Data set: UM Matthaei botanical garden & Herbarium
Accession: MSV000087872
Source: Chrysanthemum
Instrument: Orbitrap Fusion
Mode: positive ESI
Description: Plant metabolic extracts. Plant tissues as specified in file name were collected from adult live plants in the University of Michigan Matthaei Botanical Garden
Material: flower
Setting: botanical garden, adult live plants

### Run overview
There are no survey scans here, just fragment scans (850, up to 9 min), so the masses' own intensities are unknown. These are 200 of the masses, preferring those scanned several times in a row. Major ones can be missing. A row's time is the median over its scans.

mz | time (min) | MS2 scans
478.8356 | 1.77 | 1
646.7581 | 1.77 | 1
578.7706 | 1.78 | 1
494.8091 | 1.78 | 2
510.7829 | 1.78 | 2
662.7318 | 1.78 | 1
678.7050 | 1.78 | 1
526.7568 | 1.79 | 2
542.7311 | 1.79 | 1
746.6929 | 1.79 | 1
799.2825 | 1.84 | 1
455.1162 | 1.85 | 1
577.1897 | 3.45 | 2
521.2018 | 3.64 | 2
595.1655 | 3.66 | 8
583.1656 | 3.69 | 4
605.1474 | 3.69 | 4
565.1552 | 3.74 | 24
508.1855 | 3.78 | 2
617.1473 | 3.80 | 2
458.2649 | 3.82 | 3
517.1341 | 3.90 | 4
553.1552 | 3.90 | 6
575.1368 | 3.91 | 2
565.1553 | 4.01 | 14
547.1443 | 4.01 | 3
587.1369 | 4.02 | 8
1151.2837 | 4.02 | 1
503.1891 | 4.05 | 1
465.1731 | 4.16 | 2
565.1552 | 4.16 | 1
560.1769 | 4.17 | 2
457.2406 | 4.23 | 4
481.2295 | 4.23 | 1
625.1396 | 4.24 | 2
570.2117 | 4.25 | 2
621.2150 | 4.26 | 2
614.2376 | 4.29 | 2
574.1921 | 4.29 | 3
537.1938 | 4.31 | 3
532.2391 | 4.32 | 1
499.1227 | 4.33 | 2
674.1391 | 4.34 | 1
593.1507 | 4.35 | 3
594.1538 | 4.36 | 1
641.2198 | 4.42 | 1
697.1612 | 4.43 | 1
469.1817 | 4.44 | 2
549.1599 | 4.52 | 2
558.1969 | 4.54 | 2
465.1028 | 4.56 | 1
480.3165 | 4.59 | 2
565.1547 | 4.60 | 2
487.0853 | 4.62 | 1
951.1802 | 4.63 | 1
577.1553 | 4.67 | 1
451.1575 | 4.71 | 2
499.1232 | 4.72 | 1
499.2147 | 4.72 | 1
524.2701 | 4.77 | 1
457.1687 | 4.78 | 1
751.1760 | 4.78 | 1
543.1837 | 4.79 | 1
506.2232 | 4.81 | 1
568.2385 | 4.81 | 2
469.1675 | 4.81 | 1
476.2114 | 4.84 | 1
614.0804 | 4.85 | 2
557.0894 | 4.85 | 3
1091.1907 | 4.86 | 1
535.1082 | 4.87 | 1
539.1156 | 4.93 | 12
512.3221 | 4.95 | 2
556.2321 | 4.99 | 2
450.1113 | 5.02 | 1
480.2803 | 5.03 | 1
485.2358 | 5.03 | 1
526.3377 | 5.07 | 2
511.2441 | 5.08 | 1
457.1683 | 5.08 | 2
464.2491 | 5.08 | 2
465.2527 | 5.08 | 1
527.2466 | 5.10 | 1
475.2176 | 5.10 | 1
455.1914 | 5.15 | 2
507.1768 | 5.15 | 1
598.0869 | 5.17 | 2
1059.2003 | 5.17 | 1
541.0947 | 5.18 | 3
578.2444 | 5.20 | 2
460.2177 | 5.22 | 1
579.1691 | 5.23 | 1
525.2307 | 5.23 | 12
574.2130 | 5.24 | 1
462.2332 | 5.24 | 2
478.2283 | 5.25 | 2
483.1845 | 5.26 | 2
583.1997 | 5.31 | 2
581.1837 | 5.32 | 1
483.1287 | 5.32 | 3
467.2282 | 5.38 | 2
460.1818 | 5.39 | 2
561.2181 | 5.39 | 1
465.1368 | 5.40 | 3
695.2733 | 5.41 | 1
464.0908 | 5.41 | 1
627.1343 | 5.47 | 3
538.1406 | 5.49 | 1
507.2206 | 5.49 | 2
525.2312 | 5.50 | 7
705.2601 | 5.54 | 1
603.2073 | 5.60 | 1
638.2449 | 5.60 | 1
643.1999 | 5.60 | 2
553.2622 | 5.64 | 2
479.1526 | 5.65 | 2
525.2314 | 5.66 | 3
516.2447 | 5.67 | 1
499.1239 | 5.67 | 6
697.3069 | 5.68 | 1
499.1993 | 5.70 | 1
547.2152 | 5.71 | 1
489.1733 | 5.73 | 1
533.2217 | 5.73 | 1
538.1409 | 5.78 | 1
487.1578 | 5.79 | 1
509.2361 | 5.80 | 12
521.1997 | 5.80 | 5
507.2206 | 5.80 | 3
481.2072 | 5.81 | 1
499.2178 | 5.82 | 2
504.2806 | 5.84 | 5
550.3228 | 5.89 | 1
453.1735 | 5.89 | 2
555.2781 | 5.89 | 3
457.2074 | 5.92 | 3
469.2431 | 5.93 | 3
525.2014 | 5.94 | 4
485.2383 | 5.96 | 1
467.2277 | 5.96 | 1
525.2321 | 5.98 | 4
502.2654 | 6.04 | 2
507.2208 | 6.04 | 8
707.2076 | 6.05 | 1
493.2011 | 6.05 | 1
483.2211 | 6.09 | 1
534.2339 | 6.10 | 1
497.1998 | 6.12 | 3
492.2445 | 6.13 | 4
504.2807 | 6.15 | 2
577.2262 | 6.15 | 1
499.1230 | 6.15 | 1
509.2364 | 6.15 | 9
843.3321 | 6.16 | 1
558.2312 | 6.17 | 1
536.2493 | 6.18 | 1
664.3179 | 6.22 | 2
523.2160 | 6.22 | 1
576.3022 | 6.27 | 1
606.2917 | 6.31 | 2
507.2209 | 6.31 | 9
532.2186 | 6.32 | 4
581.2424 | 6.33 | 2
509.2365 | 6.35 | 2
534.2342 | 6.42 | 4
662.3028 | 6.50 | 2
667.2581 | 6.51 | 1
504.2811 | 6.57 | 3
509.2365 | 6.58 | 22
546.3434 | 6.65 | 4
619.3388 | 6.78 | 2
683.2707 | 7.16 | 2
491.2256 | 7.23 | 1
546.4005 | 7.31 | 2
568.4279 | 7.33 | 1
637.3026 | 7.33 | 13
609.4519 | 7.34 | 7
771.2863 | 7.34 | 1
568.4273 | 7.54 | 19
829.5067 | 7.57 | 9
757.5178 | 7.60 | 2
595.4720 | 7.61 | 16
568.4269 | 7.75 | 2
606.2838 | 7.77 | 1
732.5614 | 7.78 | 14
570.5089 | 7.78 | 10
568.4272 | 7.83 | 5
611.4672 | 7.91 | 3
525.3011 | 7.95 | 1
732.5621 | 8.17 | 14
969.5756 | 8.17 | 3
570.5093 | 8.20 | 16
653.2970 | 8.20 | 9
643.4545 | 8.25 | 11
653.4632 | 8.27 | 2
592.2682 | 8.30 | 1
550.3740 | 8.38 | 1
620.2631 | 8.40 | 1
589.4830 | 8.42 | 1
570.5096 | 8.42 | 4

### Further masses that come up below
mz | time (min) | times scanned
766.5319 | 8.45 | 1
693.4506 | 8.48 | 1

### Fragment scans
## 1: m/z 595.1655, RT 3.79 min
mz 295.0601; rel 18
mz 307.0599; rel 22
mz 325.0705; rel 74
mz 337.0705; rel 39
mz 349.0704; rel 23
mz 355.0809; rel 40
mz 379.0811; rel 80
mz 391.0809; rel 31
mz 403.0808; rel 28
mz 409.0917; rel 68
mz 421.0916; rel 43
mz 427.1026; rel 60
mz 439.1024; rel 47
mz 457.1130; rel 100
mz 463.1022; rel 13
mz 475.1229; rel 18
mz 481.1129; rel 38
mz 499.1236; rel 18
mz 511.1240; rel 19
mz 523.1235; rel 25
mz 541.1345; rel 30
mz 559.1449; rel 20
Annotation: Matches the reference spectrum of Vicenin 2. Formula C27H30O15, ion [M+H]+, structure O=c1cc(-c2ccc(O)cc2)oc2c(C3OC(CO)C(O)C(O)C3O)c(O)c(C3OC(CO)C(O)C(O)C3O)c(O)c12.
Peaks: 295.0601 C17H11O5+ | 307.0599 C18H11O5+ | 325.0705 C18H13O6+ | 337.0705 C19H13O6+ | 355.0809 C19H15O7+ | 427.1026 C22H19O9+ | 457.1130 C23H21O10+ | 463.1022 C25H19O9+ | 481.1129 C25H21O10+ | 499.1236 C25H23O11+ | 511.1240 C26H23O11+ | 523.1235 C27H23O11+ | 541.1345 C27H25O12+ (loss of 3 H2O) | 559.1449 C27H27O13+ (loss of 2 H2O)

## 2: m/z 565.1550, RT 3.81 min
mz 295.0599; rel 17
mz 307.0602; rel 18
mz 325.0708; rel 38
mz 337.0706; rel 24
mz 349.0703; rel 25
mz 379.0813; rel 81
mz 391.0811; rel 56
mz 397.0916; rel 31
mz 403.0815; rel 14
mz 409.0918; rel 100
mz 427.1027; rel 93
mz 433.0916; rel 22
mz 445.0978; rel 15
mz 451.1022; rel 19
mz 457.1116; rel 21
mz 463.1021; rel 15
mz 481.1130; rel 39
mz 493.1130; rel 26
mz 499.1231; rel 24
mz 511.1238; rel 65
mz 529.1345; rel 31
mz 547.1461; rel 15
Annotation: Neutral formula C26H28O14 ([M+H]+); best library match Isoschaftoside, SMILES c1cc(-c2cc(=O)c3c(O)c(C4OCC(O)C(O)C4O)c(O)c(C4OC(CO)C(O)C(O)C4O)c3o2)ccc1O. The isomer Schaftoside (O=c1cc(-c2ccc(O)cc2)oc2c(C3OCC(O)C(O)C3O)c(O)c(C3OC(CO)C(O)C(O)C3O)c(O)c12) fits about as well.
Peaks: 295.0599 C17H11O5+ | 307.0602 C18H11O5+ | 325.0708 C18H13O6+ | 337.0706 C19H13O6+ | 397.0916 C21H17O8+ | 403.0815 C23H15O7+ | 427.1027 C22H19O9+ | 433.0916 C24H17O8+ | 445.0978 C18H21O13+ | 451.1022 C24H19O9+ | 457.1116 C23H21O10+ | 463.1021 C25H19O9+ | 481.1130 C25H21O10+ | 493.1130 C26H21O10+ | 499.1231 C25H23O11+ | 511.1238 C26H23O11+ (loss of 3 H2O) | 529.1345 C26H25O12+ (loss of 2 H2O)

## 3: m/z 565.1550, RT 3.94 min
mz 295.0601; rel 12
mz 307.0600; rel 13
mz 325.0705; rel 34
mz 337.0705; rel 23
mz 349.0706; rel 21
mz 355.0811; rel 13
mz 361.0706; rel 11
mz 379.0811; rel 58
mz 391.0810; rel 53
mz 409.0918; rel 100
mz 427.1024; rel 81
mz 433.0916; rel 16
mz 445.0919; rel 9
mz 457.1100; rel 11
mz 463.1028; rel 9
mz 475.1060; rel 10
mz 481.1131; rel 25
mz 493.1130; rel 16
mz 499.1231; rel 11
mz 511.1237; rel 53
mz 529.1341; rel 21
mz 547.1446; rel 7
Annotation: Neutral formula C26H28O14 ([M+H]+); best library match Isoschaftoside, SMILES OC1C(CO)OC(c2c(O)c(C3OCC(O)C(O)C3O)c(O)c3c(=O)cc(-c4ccc(O)cc4)oc23)C(O)C1O. Alternative with the same formula: Schaftoside (O=c1cc(-c2ccc(O)cc2)oc2c(C3OCC(O)C(O)C3O)c(O)c(C3OC(CO)C(O)C(O)C3O)c(O)c12).
Peaks: 295.0601 C17H11O5+ | 307.0600 C18H11O5+ | 325.0705 C18H13O6+ | 337.0705 C19H13O6+ | 355.0811 C19H15O7+ | 427.1024 C22H19O9+ | 433.0916 C24H17O8+ | 445.0919 C25H17O8+ | 463.1028 C25H19O9+ | 481.1131 C25H21O10+ | 493.1130 C26H21O10+ | 499.1231 C25H23O11+ | 511.1237 C26H23O11+ (loss of 3 H2O) | 529.1341 C26H25O12+ (loss of 2 H2O)

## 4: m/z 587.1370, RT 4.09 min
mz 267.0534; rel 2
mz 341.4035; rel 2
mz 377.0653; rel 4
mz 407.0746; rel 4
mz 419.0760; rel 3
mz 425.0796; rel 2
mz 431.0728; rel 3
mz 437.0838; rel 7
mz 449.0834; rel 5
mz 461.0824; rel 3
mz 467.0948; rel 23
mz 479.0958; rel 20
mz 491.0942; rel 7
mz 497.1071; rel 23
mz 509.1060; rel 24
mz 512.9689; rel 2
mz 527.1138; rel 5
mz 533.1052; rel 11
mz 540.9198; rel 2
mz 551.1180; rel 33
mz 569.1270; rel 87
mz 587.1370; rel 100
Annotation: Elutes with scan 3, and together they fit one molecule, C26H28O14, as [M+H]+ there and [M+Na]+ here. From this scan alone: Level 3: C26H28O14 | [M+Na]+ | Schaftoside or isomer | O=c1cc(-c2ccc(O)cc2)oc2c(C3OCC(O)C(O)C3O)c(O)c(C3OC(CO)C(O)C(O)C3O)c(O)c12 Alternative with the same formula: Isoschaftoside (O=c1cc(-c2ccc(O)cc2)oc2c(C3OC(CO)C(O)C(O)C3O)c(O)c(C3OCC(O)C(O)C3O)c(O)c12).
Peaks: 377.0653 C19H14NaO7+ | 407.0746 C20H16NaO8+ | 437.0838 C21H18NaO9+ | 449.0834 C22H18NaO9+ | 467.0948 C22H20NaO10+ | 527.1138 C24H24NaO12+ (loss of C2H4O2) | 569.1270 C26H26NaO13+ (loss of H2O) | 587.1370 C26H28NaO14+ (precursor)

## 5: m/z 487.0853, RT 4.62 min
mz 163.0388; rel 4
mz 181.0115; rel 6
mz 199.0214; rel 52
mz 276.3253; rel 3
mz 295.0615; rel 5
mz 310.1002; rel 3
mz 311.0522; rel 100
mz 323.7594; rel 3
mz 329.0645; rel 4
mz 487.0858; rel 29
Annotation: Likely eriodictoyl-7-O-beta-D-glucopyranosiduronic acid, O=C1CC(c2ccc(O)c(O)c2)Oc2cc(OC3OC(C(=O)O)C(O)C(O)C3O)cc(O)c21 or a close isomer (C21H20O12, [M+Na]+). (p = 0.86).
Peaks: 181.0115 C6H6NaO5+ | 199.0214 C6H8NaO6+ | 295.0615 C17H11O5+ | 311.0522 C15H12NaO6+ | 487.0858 C21H20NaO12+ (precursor)
Ranked candidates for C21H20O12 [M+Na]+: eriodictoyl-7-O-beta-D-glucopyranosiduronic acid, O=C1CC(c2ccc(O)c(O)c2)Oc2cc(OC3OC(C(=O)O)C(O)C(O)C3O)cc(O)c21 37% | O=C1c2c(O)cc(O)cc2OC(c2ccc(O)cc2)C1OC1OC(C(=O)O)C(O)C(O)C1O 14% | none of these 49%

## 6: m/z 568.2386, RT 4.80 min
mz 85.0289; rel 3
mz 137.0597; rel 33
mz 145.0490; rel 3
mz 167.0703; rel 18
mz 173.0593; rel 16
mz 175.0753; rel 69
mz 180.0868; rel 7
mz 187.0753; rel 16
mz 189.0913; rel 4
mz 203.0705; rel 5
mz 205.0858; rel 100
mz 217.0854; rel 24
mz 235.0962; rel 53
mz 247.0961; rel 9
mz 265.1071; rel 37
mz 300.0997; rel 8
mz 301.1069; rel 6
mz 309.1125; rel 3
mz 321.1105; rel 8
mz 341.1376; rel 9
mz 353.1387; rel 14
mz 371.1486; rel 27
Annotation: [M+NH4]+ of C27H34O12; a weak lead is Isoeucommin A, COc1cc(C2OCC3C(c4cc(OC)c(O)c(OC)c4)OCC23)ccc1OC1OC(CO)C(O)C(O)C1O or something close to it. (p = 0.52).
Peaks: 137.0597 C8H9O2+ | 167.0703 C9H11O3+ | 173.0593 C11H9O2+ | 175.0753 C11H11O2+ | 180.0868 C6H14NO5+ | 187.0753 C12H11O2+ | 189.0913 C12H13O2+ | 203.0705 C12H11O3+ | 205.0858 C12H13O3+ | 217.0854 C13H13O3+ | 235.0962 C13H15O4+ | 247.0961 C14H15O4+ | 265.1071 C14H17O5+ | 301.1069 C17H17O5+ | 341.1376 C20H21O5+ | 371.1486 C21H23O6+
Ranked candidates for C27H34O12 [M+NH4]+: Isoeucommin A, COc1cc(C2OCC3C(c4cc(OC)c(O)c(OC)c4)OCC23)ccc1OC1OC(CO)C(O)C(O)C1O 26% | Eucommin A, COc1cc(C2OCC3C(c4cc(OC)c(OC5OC(CO)C(O)C(O)C5O)c(OC)c4)OCC23)ccc1O 11% | none of these 63%

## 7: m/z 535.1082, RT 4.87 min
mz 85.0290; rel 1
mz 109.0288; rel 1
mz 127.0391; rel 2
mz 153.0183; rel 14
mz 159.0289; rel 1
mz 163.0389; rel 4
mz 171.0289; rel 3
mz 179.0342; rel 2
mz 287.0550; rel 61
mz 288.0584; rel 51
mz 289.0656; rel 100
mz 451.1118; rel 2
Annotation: Likely Luteolin 7-O-(6''-malonylglucoside), O=C(O)CC(=O)OCC1OC(Oc2cc(O)c3c(=O)cc(-c4ccc(O)c(O)c4)oc3c2)C(O)C(O)C1O or a close isomer (C24H22O14, [M+H]+). (p = 0.76).
Peaks: 153.0183 C7H5O4+ | 163.0389 C9H7O3+ | 287.0550 C15H11O6+
Ranked candidates: Luteolin 7-O-(6''-malonylglucoside), O=C(O)CC(=O)OCC1OC(Oc2cc(O)c3c(=O)cc(-c4ccc(O)c(O)c4)oc3c2)C(O)C(O)C1O as [M+H]+ 33% | O=C(O)CC(=O)OCC1OC(Oc2cc3c(O)cc(O)cc3[o+]c2-c2ccc(O)c(O)c2)C(O)C(O)C1O as [M+H]+ 6% | none of these 61%

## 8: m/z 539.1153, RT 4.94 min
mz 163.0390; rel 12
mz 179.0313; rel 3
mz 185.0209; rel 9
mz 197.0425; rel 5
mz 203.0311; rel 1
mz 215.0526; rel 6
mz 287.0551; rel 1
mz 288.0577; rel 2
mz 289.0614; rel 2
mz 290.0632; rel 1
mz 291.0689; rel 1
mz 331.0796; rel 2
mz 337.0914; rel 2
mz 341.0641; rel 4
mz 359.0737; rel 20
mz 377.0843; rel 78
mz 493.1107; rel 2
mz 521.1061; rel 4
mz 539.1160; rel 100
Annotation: Level 2: Isochlorogenic acid A | C25H24O12 | [M+Na]+ | O=C(C=Cc1ccc(O)c(O)c1)OC1CC(O)(C(=O)O)CC(OC(=O)C=Cc2ccc(O)c(O)c2)C1O.
Peaks: 163.0390 C9H7O3+ caffeoyl acylium | 179.0313 C7H8NaO4+ | 185.0209 C9H6NaO3+ | 197.0425 C7H10NaO5+ | 203.0311 C9H8NaO4+ | 215.0526 C7H12NaO6+ | 331.0796 C15H16NaO7+ | 359.0737 C16H16NaO8+ | 377.0843 C16H18NaO9+ | 493.1107 C24H22NaO10+ (loss of CH2O2) | 521.1061 C25H22NaO11+ (loss of H2O) | 539.1160 C25H24NaO12+ (precursor)

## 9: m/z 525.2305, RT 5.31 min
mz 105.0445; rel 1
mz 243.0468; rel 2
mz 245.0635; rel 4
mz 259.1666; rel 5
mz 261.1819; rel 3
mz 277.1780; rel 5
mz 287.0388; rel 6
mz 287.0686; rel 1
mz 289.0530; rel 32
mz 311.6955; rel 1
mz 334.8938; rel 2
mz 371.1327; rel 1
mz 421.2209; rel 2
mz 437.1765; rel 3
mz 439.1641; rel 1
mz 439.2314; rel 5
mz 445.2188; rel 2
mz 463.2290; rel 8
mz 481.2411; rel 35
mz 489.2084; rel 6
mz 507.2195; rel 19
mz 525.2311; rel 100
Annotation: C24H38NaO11+; most likely C24H38O11 as [M+Na]+. No structure assigned. (p = 0.98).
Peaks: 243.0468 C8H12NaO7+ | 245.0635 C8H14NaO7+ | 259.1666 C15H24NaO2+ | 261.1819 C15H26NaO2+ | 277.1780 C15H26NaO3+ | 289.0530 C9H14NaO9+ | 437.1765 C20H30NaO9+ (loss of C4H8O2) | 439.2314 C21H36NaO8+ (loss of C3H2O3) | 445.2188 C23H34NaO7+ (loss of CH4O4) | 463.2290 C23H36NaO8+ (loss of CH2O3) | 481.2411 C23H38NaO9+ (loss of CO2) | 507.2195 C24H36NaO10+ (loss of H2O) | 525.2311 C24H38NaO11+ (precursor)

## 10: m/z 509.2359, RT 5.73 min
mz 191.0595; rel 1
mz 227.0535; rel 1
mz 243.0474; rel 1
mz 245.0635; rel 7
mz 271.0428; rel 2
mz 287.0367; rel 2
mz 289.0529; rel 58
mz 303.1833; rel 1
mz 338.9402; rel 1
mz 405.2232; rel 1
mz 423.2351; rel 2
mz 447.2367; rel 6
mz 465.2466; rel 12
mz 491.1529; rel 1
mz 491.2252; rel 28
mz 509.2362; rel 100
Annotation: C24H38NaO10+; most likely C24H38O10 as [M+Na]+. No structure assigned. (p = 0.99).
Peaks: 245.0635 C8H14NaO7+ | 287.0367 C9H12NaO9+ | 289.0529 C9H14NaO9+ | 447.2367 C23H36NaO7+ (loss of CH2O3) | 465.2466 C23H38NaO8+ (loss of CO2) | 491.2252 C24H36NaO9+ (loss of H2O) | 509.2362 C24H38NaO10+ (precursor)

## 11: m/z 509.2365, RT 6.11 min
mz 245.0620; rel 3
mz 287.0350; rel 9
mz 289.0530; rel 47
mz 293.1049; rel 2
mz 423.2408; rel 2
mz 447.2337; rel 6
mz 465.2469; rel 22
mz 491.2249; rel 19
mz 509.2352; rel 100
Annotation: C24H38NaO10+; most likely C24H38O10 as [M+Na]+. No structure assigned. (p = 0.99).
Peaks: 289.0530 C9H14NaO9+ | 447.2337 C23H36NaO7+ (loss of CH2O3) | 465.2469 C23H38NaO8+ (loss of CO2) | 491.2249 C24H36NaO9+ (loss of H2O) | 509.2352 C24H38NaO10+ (precursor)

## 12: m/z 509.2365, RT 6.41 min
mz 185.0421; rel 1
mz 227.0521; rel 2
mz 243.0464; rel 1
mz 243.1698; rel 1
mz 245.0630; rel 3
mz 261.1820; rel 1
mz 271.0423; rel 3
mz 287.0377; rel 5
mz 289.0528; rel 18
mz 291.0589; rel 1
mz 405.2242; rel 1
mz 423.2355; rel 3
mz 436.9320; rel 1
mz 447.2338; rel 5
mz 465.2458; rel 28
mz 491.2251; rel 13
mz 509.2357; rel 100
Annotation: C24H38NaO10+; most likely C24H38O10 as [M+Na]+. No structure assigned. (p = 0.99).
Peaks: 227.0521 C8H12NaO6+ | 245.0630 C8H14NaO7+ | 261.1820 C15H26NaO2+ | 271.0423 C9H12NaO8+ | 287.0377 C9H12NaO9+ | 289.0528 C9H14NaO9+ | 405.2242 C21H34NaO6+ | 423.2355 C21H36NaO7+ (loss of C3H2O3) | 447.2338 C23H36NaO7+ (loss of CH2O3) | 465.2458 C23H38NaO8+ (loss of CO2) | 491.2251 C24H36NaO9+ (loss of H2O) | 509.2357 C24H38NaO10+ (precursor)

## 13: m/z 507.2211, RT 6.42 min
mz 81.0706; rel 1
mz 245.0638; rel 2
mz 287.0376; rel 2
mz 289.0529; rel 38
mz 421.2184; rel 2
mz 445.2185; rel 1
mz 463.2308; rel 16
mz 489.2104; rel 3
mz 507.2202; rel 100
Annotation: C24H36NaO10+; most likely C24H36O10 as [M+Na]+. No structure assigned. (p = 0.98).
Peaks: 245.0638 C8H14NaO7+ | 287.0376 C9H12NaO9+ | 289.0529 C9H14NaO9+ | 421.2184 C21H34NaO7+ (loss of C3H2O3) | 463.2308 C23H36NaO8+ (loss of CO2) | 489.2104 C24H34NaO9+ (loss of H2O) | 507.2202 C24H36NaO10+ (precursor)

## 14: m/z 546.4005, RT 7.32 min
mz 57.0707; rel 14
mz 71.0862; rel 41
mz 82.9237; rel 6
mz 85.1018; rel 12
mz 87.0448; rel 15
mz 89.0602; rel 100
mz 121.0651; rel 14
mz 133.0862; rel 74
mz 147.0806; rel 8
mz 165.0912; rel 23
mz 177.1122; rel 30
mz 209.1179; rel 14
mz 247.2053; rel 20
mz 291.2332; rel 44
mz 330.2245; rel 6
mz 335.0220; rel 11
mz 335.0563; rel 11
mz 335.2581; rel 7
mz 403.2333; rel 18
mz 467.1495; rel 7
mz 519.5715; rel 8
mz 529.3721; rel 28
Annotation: Tentatively CCCCCCCCCc1ccc(OCCOCCOCCOCCOCCOCCOCCO)cc1 (C29H52O8, [M+NH4]+). (p = 0.54). Class: Phenol ethers.
Peaks: 57.0707 C4H9+ | 71.0862 C5H11+ | 85.1018 C6H13+ | 87.0448 C4H7O2+ | 121.0651 C8H9O+ | 147.0806 C10H11O+ | 165.0912 C10H13O2+ | 209.1179 C12H17O3+ | 247.2053 C17H27O+ | 291.2332 C19H31O2+ | 403.2333 C20H35O8+ | 529.3721 C29H53O8+ (loss of NH3)
Ranked candidates for C29H52O8 [M+NH4]+: CCCCCCCCCc1ccc(OCCOCCOCCOCCOCCOCCOCCO)cc1 54% | CCCCCCC(C)(C)c1ccc(OCCOCCOCCOCCOCCOCCOCCO)cc1 9% | CCC(C)CCC(CC)c1ccc(OCCOCCOCCOCCOCCOCCOCCO)cc1 4% | none of these 33%

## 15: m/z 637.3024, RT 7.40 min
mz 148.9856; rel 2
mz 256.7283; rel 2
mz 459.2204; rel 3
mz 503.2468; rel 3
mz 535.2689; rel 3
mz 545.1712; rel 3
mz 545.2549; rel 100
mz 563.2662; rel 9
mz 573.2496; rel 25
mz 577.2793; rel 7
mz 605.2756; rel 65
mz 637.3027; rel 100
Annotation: C37H41N4O6+; most likely C37H40N4O6 as [M+H]+. No structure assigned. (p = 0.98). Class: Tetrapyrroles and derivatives.
Peaks: 545.2549 C34H33N4O3+ (loss of C3H8O3) | 563.2662 C34H35N4O4+ (loss of C3H6O2) | 573.2496 C35H33N4O4+ | 577.2793 C35H37N4O4+ (loss of C2H4O2) | 605.2756 C36H37N4O5+ (loss of CH4O) | 637.3027 C37H41N4O6+ (precursor)
Ranked candidates for C37H40N4O6 [M+H]+: C=Cc1c(C)c2cc3nc(c(CC(=O)OC)c4nc(cc5[nH]c(cc1[nH]2)c(C)c5CC)C(C)=C4C(=O)OC)C(=CCC(=O)OC)C3C 13% | C=Cc1c(C)c2cc3nc(c(CCC(=O)OC)c4nc(cc5[nH]c(cc1[nH]2)c(C)c5CC)C(C)=C4C(=O)OC)C(CCC(=O)O)=C3C 3% | none of these 84%

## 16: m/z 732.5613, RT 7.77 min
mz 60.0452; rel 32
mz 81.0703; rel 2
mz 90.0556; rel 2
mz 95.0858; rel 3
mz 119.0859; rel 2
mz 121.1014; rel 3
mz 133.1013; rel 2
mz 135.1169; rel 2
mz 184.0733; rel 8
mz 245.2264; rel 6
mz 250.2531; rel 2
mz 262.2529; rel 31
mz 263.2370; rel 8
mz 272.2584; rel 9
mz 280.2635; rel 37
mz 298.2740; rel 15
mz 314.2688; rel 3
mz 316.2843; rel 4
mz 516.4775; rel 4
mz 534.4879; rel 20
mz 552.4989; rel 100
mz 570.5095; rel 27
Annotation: C40H78NO10+; most likely C40H77NO10 as [M+H]+. No structure assigned. (p = 0.99).
Peaks: 60.0452 C2H6NO+ | 245.2264 C18H29+ | 262.2529 C18H32N+ | 263.2370 C18H31O+ | 272.2584 C16H34NO2+ | 280.2635 C18H34NO+ | 298.2740 C18H36NO2+ | 534.4879 C34H64NO3+ | 552.4989 C34H66NO4+ | 570.5095 C34H68NO5+

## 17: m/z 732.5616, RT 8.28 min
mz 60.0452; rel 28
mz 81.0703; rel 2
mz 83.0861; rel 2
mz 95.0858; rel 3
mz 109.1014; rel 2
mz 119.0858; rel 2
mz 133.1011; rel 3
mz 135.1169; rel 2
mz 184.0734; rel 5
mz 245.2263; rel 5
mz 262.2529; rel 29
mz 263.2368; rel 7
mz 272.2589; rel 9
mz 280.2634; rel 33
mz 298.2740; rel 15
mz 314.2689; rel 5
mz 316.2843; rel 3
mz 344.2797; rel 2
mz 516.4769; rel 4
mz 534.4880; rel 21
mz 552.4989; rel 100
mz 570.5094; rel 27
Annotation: C40H78NO10+; most likely C40H77NO10 as [M+H]+. No structure assigned. (p = 0.99).
Peaks: 60.0452 C2H6NO+ | 245.2263 C18H29+ | 262.2529 C18H32N+ | 263.2368 C18H31O+ | 272.2589 C16H34NO2+ | 280.2634 C18H34NO+ | 298.2740 C18H36NO2+ | 314.2689 C18H36NO3+ | 534.4880 C34H64NO3+ | 552.4989 C34H66NO4+ | 570.5094 C34H68NO5+

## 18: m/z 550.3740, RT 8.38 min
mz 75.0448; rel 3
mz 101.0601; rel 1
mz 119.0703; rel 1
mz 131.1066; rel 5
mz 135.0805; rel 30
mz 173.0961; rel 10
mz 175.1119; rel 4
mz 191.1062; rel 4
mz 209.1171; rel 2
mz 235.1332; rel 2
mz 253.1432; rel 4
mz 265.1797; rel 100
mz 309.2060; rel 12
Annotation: Tentatively CCCCOCCOCC(O)COc1ccc(C(C)(C)c2ccc(OCC(O)COCCCC)cc2)cc1 (C31H48O7, [M+NH4]+). (p = 0.65). Class: Benzene and substituted derivatives.
Peaks: 131.1066 C7H15O2+ | 135.0805 C9H11O+ | 173.0961 C12H13O+ | 253.1432 C14H21O4+ | 265.1797 C16H25O3+ | 309.2060 C18H29O4+
Ranked candidates for C31H48O7 [M+NH4]+: CCCCOCCOCC(O)COc1ccc(C(C)(C)c2ccc(OCC(O)COCCCC)cc2)cc1 65% | CC(C)COCCOCC(O)COc1ccc(C(C)(C)c2ccc(OCC(O)COCC(C)C)cc2)cc1 (in silico) 3% | none of these 32%

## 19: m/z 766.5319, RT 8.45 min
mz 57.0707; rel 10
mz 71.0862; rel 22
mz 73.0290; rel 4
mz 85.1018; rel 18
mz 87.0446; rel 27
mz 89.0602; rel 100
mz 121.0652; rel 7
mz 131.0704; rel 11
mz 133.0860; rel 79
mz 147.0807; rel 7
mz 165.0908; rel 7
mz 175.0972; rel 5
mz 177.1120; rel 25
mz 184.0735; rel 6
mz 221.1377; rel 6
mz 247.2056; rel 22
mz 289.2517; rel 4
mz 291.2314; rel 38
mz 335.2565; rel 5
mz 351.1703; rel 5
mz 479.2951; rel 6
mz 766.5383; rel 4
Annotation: [M+NH4]+ of C39H72O13; a weak lead is CCCCCCCCCc1ccc(OCCOCCOCCOCCOCCOCCOCCOCCOCCOCCOCCOCCO)cc1 or something close to it. (p = 0.52).
Peaks: 57.0707 C4H9+ | 71.0862 C5H11+ | 73.0290 C3H5O2+ | 85.1018 C6H13+ | 87.0446 C4H7O2+ | 89.0602 C4H9O2+ | 121.0652 C8H9O+ | 131.0704 C6H11O3+ | 133.0860 C6H13O3+ | 147.0807 C10H11O+ | 165.0908 C10H13O2+ | 175.0972 C8H15O4+ | 177.1120 C8H17O4+ | 221.1377 C10H21O5+ | 247.2056 C17H27O+ | 289.2517 C20H33O+ | 291.2314 C19H31O2+ | 766.5383 C39H76NO13+ (precursor)
Ranked candidates for C39H72O13 [M+NH4]+: CCCCCCCCCc1ccc(OCCOCCOCCOCCOCCOCCOCCOCCOCCOCCOCCOCCO)cc1 33% | CCCCCCC(C)(C)c1ccc(OCCOCCOCCOCCOCCOCCOCCOCCOCCOCCOCCOCCO)cc1 4% | none of these 63%

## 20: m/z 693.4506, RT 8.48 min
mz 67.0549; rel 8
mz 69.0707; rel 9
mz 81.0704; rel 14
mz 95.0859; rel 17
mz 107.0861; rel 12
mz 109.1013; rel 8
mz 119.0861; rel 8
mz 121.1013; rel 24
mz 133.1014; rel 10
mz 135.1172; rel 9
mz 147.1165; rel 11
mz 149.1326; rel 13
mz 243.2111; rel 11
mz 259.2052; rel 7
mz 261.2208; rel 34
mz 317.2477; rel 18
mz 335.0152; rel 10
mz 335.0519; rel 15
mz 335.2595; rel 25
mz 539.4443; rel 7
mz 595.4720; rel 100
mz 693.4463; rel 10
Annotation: Tentatively the lipid PA 36:6 (C39H65O8P, [M+H]+). (p = 0.68).
Peaks: 67.0549 C5H7+ | 69.0707 C5H9+ | 81.0704 C6H9+ | 95.0859 C7H11+ | 107.0861 C8H11+ | 109.1013 C8H13+ | 119.0861 C9H11+ | 121.1013 C9H13+ | 133.1014 C10H13+ | 135.1172 C10H15+ | 147.1165 C11H15+ | 149.1326 C11H17+ | 243.2111 C18H27+ | 259.2052 C18H27O+ | 261.2208 C18H29O+ | 317.2477 C21H33O2+ | 335.2595 C21H35O3+ | 595.4720 C39H63O4+ (loss of H3PO4) | 693.4463 C39H66O8P+ (precursor)

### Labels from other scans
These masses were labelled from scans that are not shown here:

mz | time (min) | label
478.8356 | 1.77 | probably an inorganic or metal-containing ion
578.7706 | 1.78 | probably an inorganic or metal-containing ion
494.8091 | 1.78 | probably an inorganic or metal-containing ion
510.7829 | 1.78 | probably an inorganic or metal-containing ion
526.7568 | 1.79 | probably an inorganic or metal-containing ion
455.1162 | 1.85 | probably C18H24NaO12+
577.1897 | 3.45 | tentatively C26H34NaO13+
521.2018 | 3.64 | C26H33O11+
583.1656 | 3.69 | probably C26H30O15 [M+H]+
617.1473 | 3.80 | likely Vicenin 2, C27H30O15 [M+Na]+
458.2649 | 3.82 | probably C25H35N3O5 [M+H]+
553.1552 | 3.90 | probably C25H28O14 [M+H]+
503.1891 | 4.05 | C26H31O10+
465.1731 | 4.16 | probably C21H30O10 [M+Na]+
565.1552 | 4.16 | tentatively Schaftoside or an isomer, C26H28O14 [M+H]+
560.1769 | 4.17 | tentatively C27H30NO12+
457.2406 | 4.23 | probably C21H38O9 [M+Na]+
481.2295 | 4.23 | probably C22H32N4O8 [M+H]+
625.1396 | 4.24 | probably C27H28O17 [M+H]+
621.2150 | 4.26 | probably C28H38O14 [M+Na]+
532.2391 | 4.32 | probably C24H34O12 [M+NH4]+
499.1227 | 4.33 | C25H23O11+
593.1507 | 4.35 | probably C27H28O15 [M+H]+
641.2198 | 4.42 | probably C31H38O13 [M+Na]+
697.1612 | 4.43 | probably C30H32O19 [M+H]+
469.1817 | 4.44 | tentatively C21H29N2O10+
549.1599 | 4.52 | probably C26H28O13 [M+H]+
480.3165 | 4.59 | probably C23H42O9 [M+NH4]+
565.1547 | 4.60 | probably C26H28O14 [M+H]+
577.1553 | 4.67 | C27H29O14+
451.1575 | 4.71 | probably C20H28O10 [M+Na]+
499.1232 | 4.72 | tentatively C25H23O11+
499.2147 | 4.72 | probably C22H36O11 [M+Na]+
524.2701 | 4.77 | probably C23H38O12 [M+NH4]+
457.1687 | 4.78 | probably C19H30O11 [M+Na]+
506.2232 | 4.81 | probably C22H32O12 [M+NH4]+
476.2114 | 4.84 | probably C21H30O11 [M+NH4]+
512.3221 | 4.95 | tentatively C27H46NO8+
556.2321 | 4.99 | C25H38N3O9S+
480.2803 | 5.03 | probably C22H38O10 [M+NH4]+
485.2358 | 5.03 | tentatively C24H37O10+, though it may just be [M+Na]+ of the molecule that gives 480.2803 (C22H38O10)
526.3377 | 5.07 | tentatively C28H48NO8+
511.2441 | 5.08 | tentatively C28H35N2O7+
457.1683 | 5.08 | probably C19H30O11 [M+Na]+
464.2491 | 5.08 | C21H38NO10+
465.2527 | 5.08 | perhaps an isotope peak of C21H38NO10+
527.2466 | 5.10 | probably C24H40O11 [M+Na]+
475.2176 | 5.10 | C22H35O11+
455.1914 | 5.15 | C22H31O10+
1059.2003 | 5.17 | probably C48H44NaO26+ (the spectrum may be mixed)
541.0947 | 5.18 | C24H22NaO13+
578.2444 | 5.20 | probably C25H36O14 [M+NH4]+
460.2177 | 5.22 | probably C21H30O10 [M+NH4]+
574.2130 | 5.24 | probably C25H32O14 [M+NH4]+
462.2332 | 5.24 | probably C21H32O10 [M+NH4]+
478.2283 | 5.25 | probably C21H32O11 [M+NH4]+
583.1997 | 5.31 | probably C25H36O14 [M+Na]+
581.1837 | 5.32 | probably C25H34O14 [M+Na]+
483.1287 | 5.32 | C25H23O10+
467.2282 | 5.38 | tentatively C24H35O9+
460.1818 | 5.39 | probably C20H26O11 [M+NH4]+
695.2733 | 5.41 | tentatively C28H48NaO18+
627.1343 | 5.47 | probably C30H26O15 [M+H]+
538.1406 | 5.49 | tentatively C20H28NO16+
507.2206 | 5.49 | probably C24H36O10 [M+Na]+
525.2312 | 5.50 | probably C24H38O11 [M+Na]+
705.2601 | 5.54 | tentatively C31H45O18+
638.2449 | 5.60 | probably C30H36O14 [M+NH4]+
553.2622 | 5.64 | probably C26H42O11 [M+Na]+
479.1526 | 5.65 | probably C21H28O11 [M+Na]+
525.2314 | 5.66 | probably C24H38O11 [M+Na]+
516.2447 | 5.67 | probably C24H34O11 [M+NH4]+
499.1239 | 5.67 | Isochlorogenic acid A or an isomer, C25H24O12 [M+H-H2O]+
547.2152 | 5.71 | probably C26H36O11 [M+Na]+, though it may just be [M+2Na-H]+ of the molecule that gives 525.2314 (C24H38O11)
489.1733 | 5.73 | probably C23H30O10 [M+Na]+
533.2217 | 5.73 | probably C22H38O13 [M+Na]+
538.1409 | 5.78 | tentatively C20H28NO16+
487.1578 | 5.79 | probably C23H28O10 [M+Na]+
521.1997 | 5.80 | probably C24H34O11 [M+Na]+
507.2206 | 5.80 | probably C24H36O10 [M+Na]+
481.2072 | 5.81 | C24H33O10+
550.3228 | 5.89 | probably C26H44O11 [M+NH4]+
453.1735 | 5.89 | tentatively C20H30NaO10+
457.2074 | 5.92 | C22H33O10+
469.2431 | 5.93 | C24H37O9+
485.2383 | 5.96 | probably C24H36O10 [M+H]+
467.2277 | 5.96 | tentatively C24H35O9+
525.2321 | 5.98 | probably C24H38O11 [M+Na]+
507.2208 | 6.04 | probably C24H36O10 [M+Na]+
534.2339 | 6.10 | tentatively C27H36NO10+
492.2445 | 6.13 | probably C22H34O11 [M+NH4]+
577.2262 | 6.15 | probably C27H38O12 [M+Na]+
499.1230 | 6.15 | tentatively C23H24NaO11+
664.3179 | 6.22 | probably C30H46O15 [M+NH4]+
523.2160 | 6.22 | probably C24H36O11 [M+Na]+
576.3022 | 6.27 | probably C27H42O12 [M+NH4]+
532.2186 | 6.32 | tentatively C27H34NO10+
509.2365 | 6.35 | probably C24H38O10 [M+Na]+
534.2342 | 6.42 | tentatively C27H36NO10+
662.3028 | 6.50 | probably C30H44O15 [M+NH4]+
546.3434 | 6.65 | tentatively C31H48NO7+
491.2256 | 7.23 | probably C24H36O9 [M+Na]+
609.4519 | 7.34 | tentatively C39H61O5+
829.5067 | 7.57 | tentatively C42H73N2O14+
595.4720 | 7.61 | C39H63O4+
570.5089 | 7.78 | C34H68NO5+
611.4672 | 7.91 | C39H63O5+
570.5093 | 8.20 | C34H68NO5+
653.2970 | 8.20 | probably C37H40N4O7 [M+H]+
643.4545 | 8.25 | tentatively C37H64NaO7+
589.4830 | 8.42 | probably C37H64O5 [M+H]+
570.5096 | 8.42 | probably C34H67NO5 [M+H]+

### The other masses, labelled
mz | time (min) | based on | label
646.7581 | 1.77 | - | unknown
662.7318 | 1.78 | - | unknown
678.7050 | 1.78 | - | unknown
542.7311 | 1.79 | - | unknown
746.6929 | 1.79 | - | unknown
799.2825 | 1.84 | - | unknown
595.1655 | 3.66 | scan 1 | putatively Vicenin 2, C27H30O15 [M+H]+
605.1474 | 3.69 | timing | probably [M+Na]+ of the molecule that gives 583.1656 (C26H30O15)
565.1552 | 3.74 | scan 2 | putatively Isoschaftoside or an isomer, C26H28O14 [M+H]+
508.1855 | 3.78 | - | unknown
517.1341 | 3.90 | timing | probably [M+H-2H2O]+ of the molecule that gives 553.1552 (C25H28O14)
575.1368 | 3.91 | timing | probably [M+Na]+ of the molecule that gives 553.1552 (C25H28O14)
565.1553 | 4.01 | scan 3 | putatively Isoschaftoside or an isomer, C26H28O14 [M+H]+
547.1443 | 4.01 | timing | probably [M+H-H2O]+ of the molecule that gives 565.1553 (putatively Isoschaftoside or an isomer)
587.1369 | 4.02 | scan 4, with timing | tentatively Schaftoside or an isomer, C26H28O14 [M+Na]+, though it may just be [M+Na]+ of the molecule that gives 565.1553 (putatively Isoschaftoside or an isomer)
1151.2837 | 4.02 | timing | probably [2M+Na]+ of the molecule that gives 565.1553 (putatively Isoschaftoside or an isomer)
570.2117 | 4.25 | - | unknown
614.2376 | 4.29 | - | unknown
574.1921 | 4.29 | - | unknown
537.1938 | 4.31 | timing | probably [M+Na]+ of the molecule that gives 532.2391 (C24H34O12)
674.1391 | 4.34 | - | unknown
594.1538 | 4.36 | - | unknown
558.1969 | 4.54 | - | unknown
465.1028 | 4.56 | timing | probably [M+H]+ of the molecule that gives 487.0853 (C21H20O12)
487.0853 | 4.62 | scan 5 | likely eriodictoyl-7-O-beta-D-glucopyranosiduronic acid or an isomer, C21H20O12 [M+Na]+
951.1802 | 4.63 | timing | probably [2M+Na]+ of the molecule that gives 487.0853 (C21H20O12)
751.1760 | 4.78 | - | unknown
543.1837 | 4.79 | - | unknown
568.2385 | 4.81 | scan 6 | tentatively Isoeucommin A or an isomer, C27H34O12 [M+NH4]+
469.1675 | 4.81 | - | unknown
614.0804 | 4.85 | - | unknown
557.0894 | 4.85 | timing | probably [M+Na]+ of the molecule that gives 535.1082 (likely Luteolin 7-O-(6''-malonylglucoside) or an isomer)
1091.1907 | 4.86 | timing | probably [2M+Na]+ of the molecule that gives 535.1082 (likely Luteolin 7-O-(6''-malonylglucoside) or an isomer)
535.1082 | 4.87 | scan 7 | likely Luteolin 7-O-(6''-malonylglucoside) or an isomer, C24H22O14 [M+H]+
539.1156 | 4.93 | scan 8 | putatively Isochlorogenic acid A, C25H24O12 [M+Na]+
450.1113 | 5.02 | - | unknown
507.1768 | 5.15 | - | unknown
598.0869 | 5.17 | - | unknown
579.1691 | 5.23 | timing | probably [M+Na]+ of the molecule that gives 574.2130 (C25H32O14)
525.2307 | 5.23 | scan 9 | probably C24H38O11 [M+Na]+
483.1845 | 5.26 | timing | probably [M+Na]+ of the molecule that gives 478.2283 (C21H32O11)
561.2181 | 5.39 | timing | probably [M+H]+ of the molecule that gives 583.1997 (C25H36O14)
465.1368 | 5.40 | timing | probably [M+Na]+ of the molecule that gives 460.1818 (C20H26O11)
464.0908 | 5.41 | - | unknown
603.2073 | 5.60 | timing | probably [M+H-H2O]+ of the molecule that gives 638.2449 (C30H36O14)
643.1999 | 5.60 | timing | probably [M+Na]+ of the molecule that gives 638.2449 (C30H36O14)
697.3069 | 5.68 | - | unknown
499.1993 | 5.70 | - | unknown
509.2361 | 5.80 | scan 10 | probably C24H38O10 [M+Na]+
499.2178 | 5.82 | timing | probably [M+H]+ of the molecule that gives 521.1997 (C24H34O11)
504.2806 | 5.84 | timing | probably [M+NH4]+ of the molecule that gives 509.2361 (C24H38O10)
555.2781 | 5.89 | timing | probably [M+Na]+ of the molecule that gives 550.3228 (C26H44O11)
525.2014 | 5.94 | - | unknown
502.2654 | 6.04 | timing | probably [M+NH4]+ of the molecule that gives 485.2383 (C24H36O10)
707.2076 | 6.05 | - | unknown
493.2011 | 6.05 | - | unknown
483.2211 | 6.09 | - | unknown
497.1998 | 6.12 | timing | probably [M+Na]+ of the molecule that gives 492.2445 (C22H34O11)
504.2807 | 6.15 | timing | probably [M+NH4]+ of the molecule that gives 509.2364 (C24H38O10)
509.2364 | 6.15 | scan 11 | probably C24H38O10 [M+Na]+
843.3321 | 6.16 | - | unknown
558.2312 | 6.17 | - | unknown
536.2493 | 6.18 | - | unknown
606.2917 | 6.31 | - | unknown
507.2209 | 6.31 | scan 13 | probably C24H36O10 [M+Na]+
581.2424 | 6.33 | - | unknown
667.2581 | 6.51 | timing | probably [M+Na]+ of the molecule that gives 662.3028 (C30H44O15)
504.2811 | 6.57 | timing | probably [M+NH4]+ of the molecule that gives 509.2365 (C24H38O10)
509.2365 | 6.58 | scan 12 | probably C24H38O10 [M+Na]+
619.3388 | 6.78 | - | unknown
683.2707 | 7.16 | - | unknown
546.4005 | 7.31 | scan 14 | tentatively CCCCCCCCCc1ccc(OCCOCCOCCOCCOCCOCCOCCO)cc1, C29H52O8 [M+NH4]+, usually a lab contaminant
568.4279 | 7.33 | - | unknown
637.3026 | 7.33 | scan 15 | probably C37H40N4O6 [M+H]+
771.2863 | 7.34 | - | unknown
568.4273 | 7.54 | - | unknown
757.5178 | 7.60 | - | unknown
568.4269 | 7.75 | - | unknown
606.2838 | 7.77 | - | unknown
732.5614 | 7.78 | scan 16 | probably C40H77NO10 [M+H]+
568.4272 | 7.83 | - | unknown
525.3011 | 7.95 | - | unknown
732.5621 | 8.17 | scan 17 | probably C40H77NO10 [M+H]+
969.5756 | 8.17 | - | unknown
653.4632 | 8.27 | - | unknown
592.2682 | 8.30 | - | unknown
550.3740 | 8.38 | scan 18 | tentatively CCCCOCCOCC(O)COc1ccc(C(C)(C)c2ccc(OCC(O)COCCCC)cc2)cc1, C31H48O7 [M+NH4]+, usually a lab contaminant
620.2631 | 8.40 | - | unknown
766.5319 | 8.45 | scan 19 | tentatively CCCCCCCCCc1ccc(OCCOCCOCCOCCOCCOCCOCCOCCOCCOCCOCCOCCO)cc1 or an isomer, C39H72O13 [M+NH4]+, usually a lab contaminant
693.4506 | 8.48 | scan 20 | tentatively PA 36:6, C39H65O8P [M+H]+

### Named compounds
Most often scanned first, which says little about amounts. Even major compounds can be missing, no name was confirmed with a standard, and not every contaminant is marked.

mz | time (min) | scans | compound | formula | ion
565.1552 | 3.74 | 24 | putatively Isoschaftoside or an isomer | C26H28O14 | [M+H]+
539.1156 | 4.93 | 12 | putatively Isochlorogenic acid A | C25H24O12 | [M+Na]+
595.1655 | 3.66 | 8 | putatively Vicenin 2 | C27H30O15 | [M+H]+
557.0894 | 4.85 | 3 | likely Luteolin 7-O-(6''-malonylglucoside) or an isomer | C24H22O14 | probably [M+Na]+
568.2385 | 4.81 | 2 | tentatively Isoeucommin A or an isomer | C27H34O12 | [M+NH4]+
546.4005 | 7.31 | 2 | tentatively CCCCCCCCCc1ccc(OCCOCCOCCOCCOCCOCCOCCO)cc1, usually a lab contaminant | C29H52O8 | [M+NH4]+
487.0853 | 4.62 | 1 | likely eriodictoyl-7-O-beta-D-glucopyranosiduronic acid or an isomer | C21H20O12 | [M+Na]+
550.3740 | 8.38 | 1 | tentatively CCCCOCCOCC(O)COc1ccc(C(C)(C)c2ccc(OCC(O)COCCCC)cc2)cc1, usually a lab contaminant | C31H48O7 | [M+NH4]+
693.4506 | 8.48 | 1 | tentatively PA 36:6 | C39H65O8P | [M+H]+
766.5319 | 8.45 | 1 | tentatively CCCCCCCCCc1ccc(OCCOCCOCCOCCOCCOCCOCCOCCOCCOCCOCCOCCO)cc1 or an isomer, usually a lab contaminant | C39H72O13 | [M+NH4]+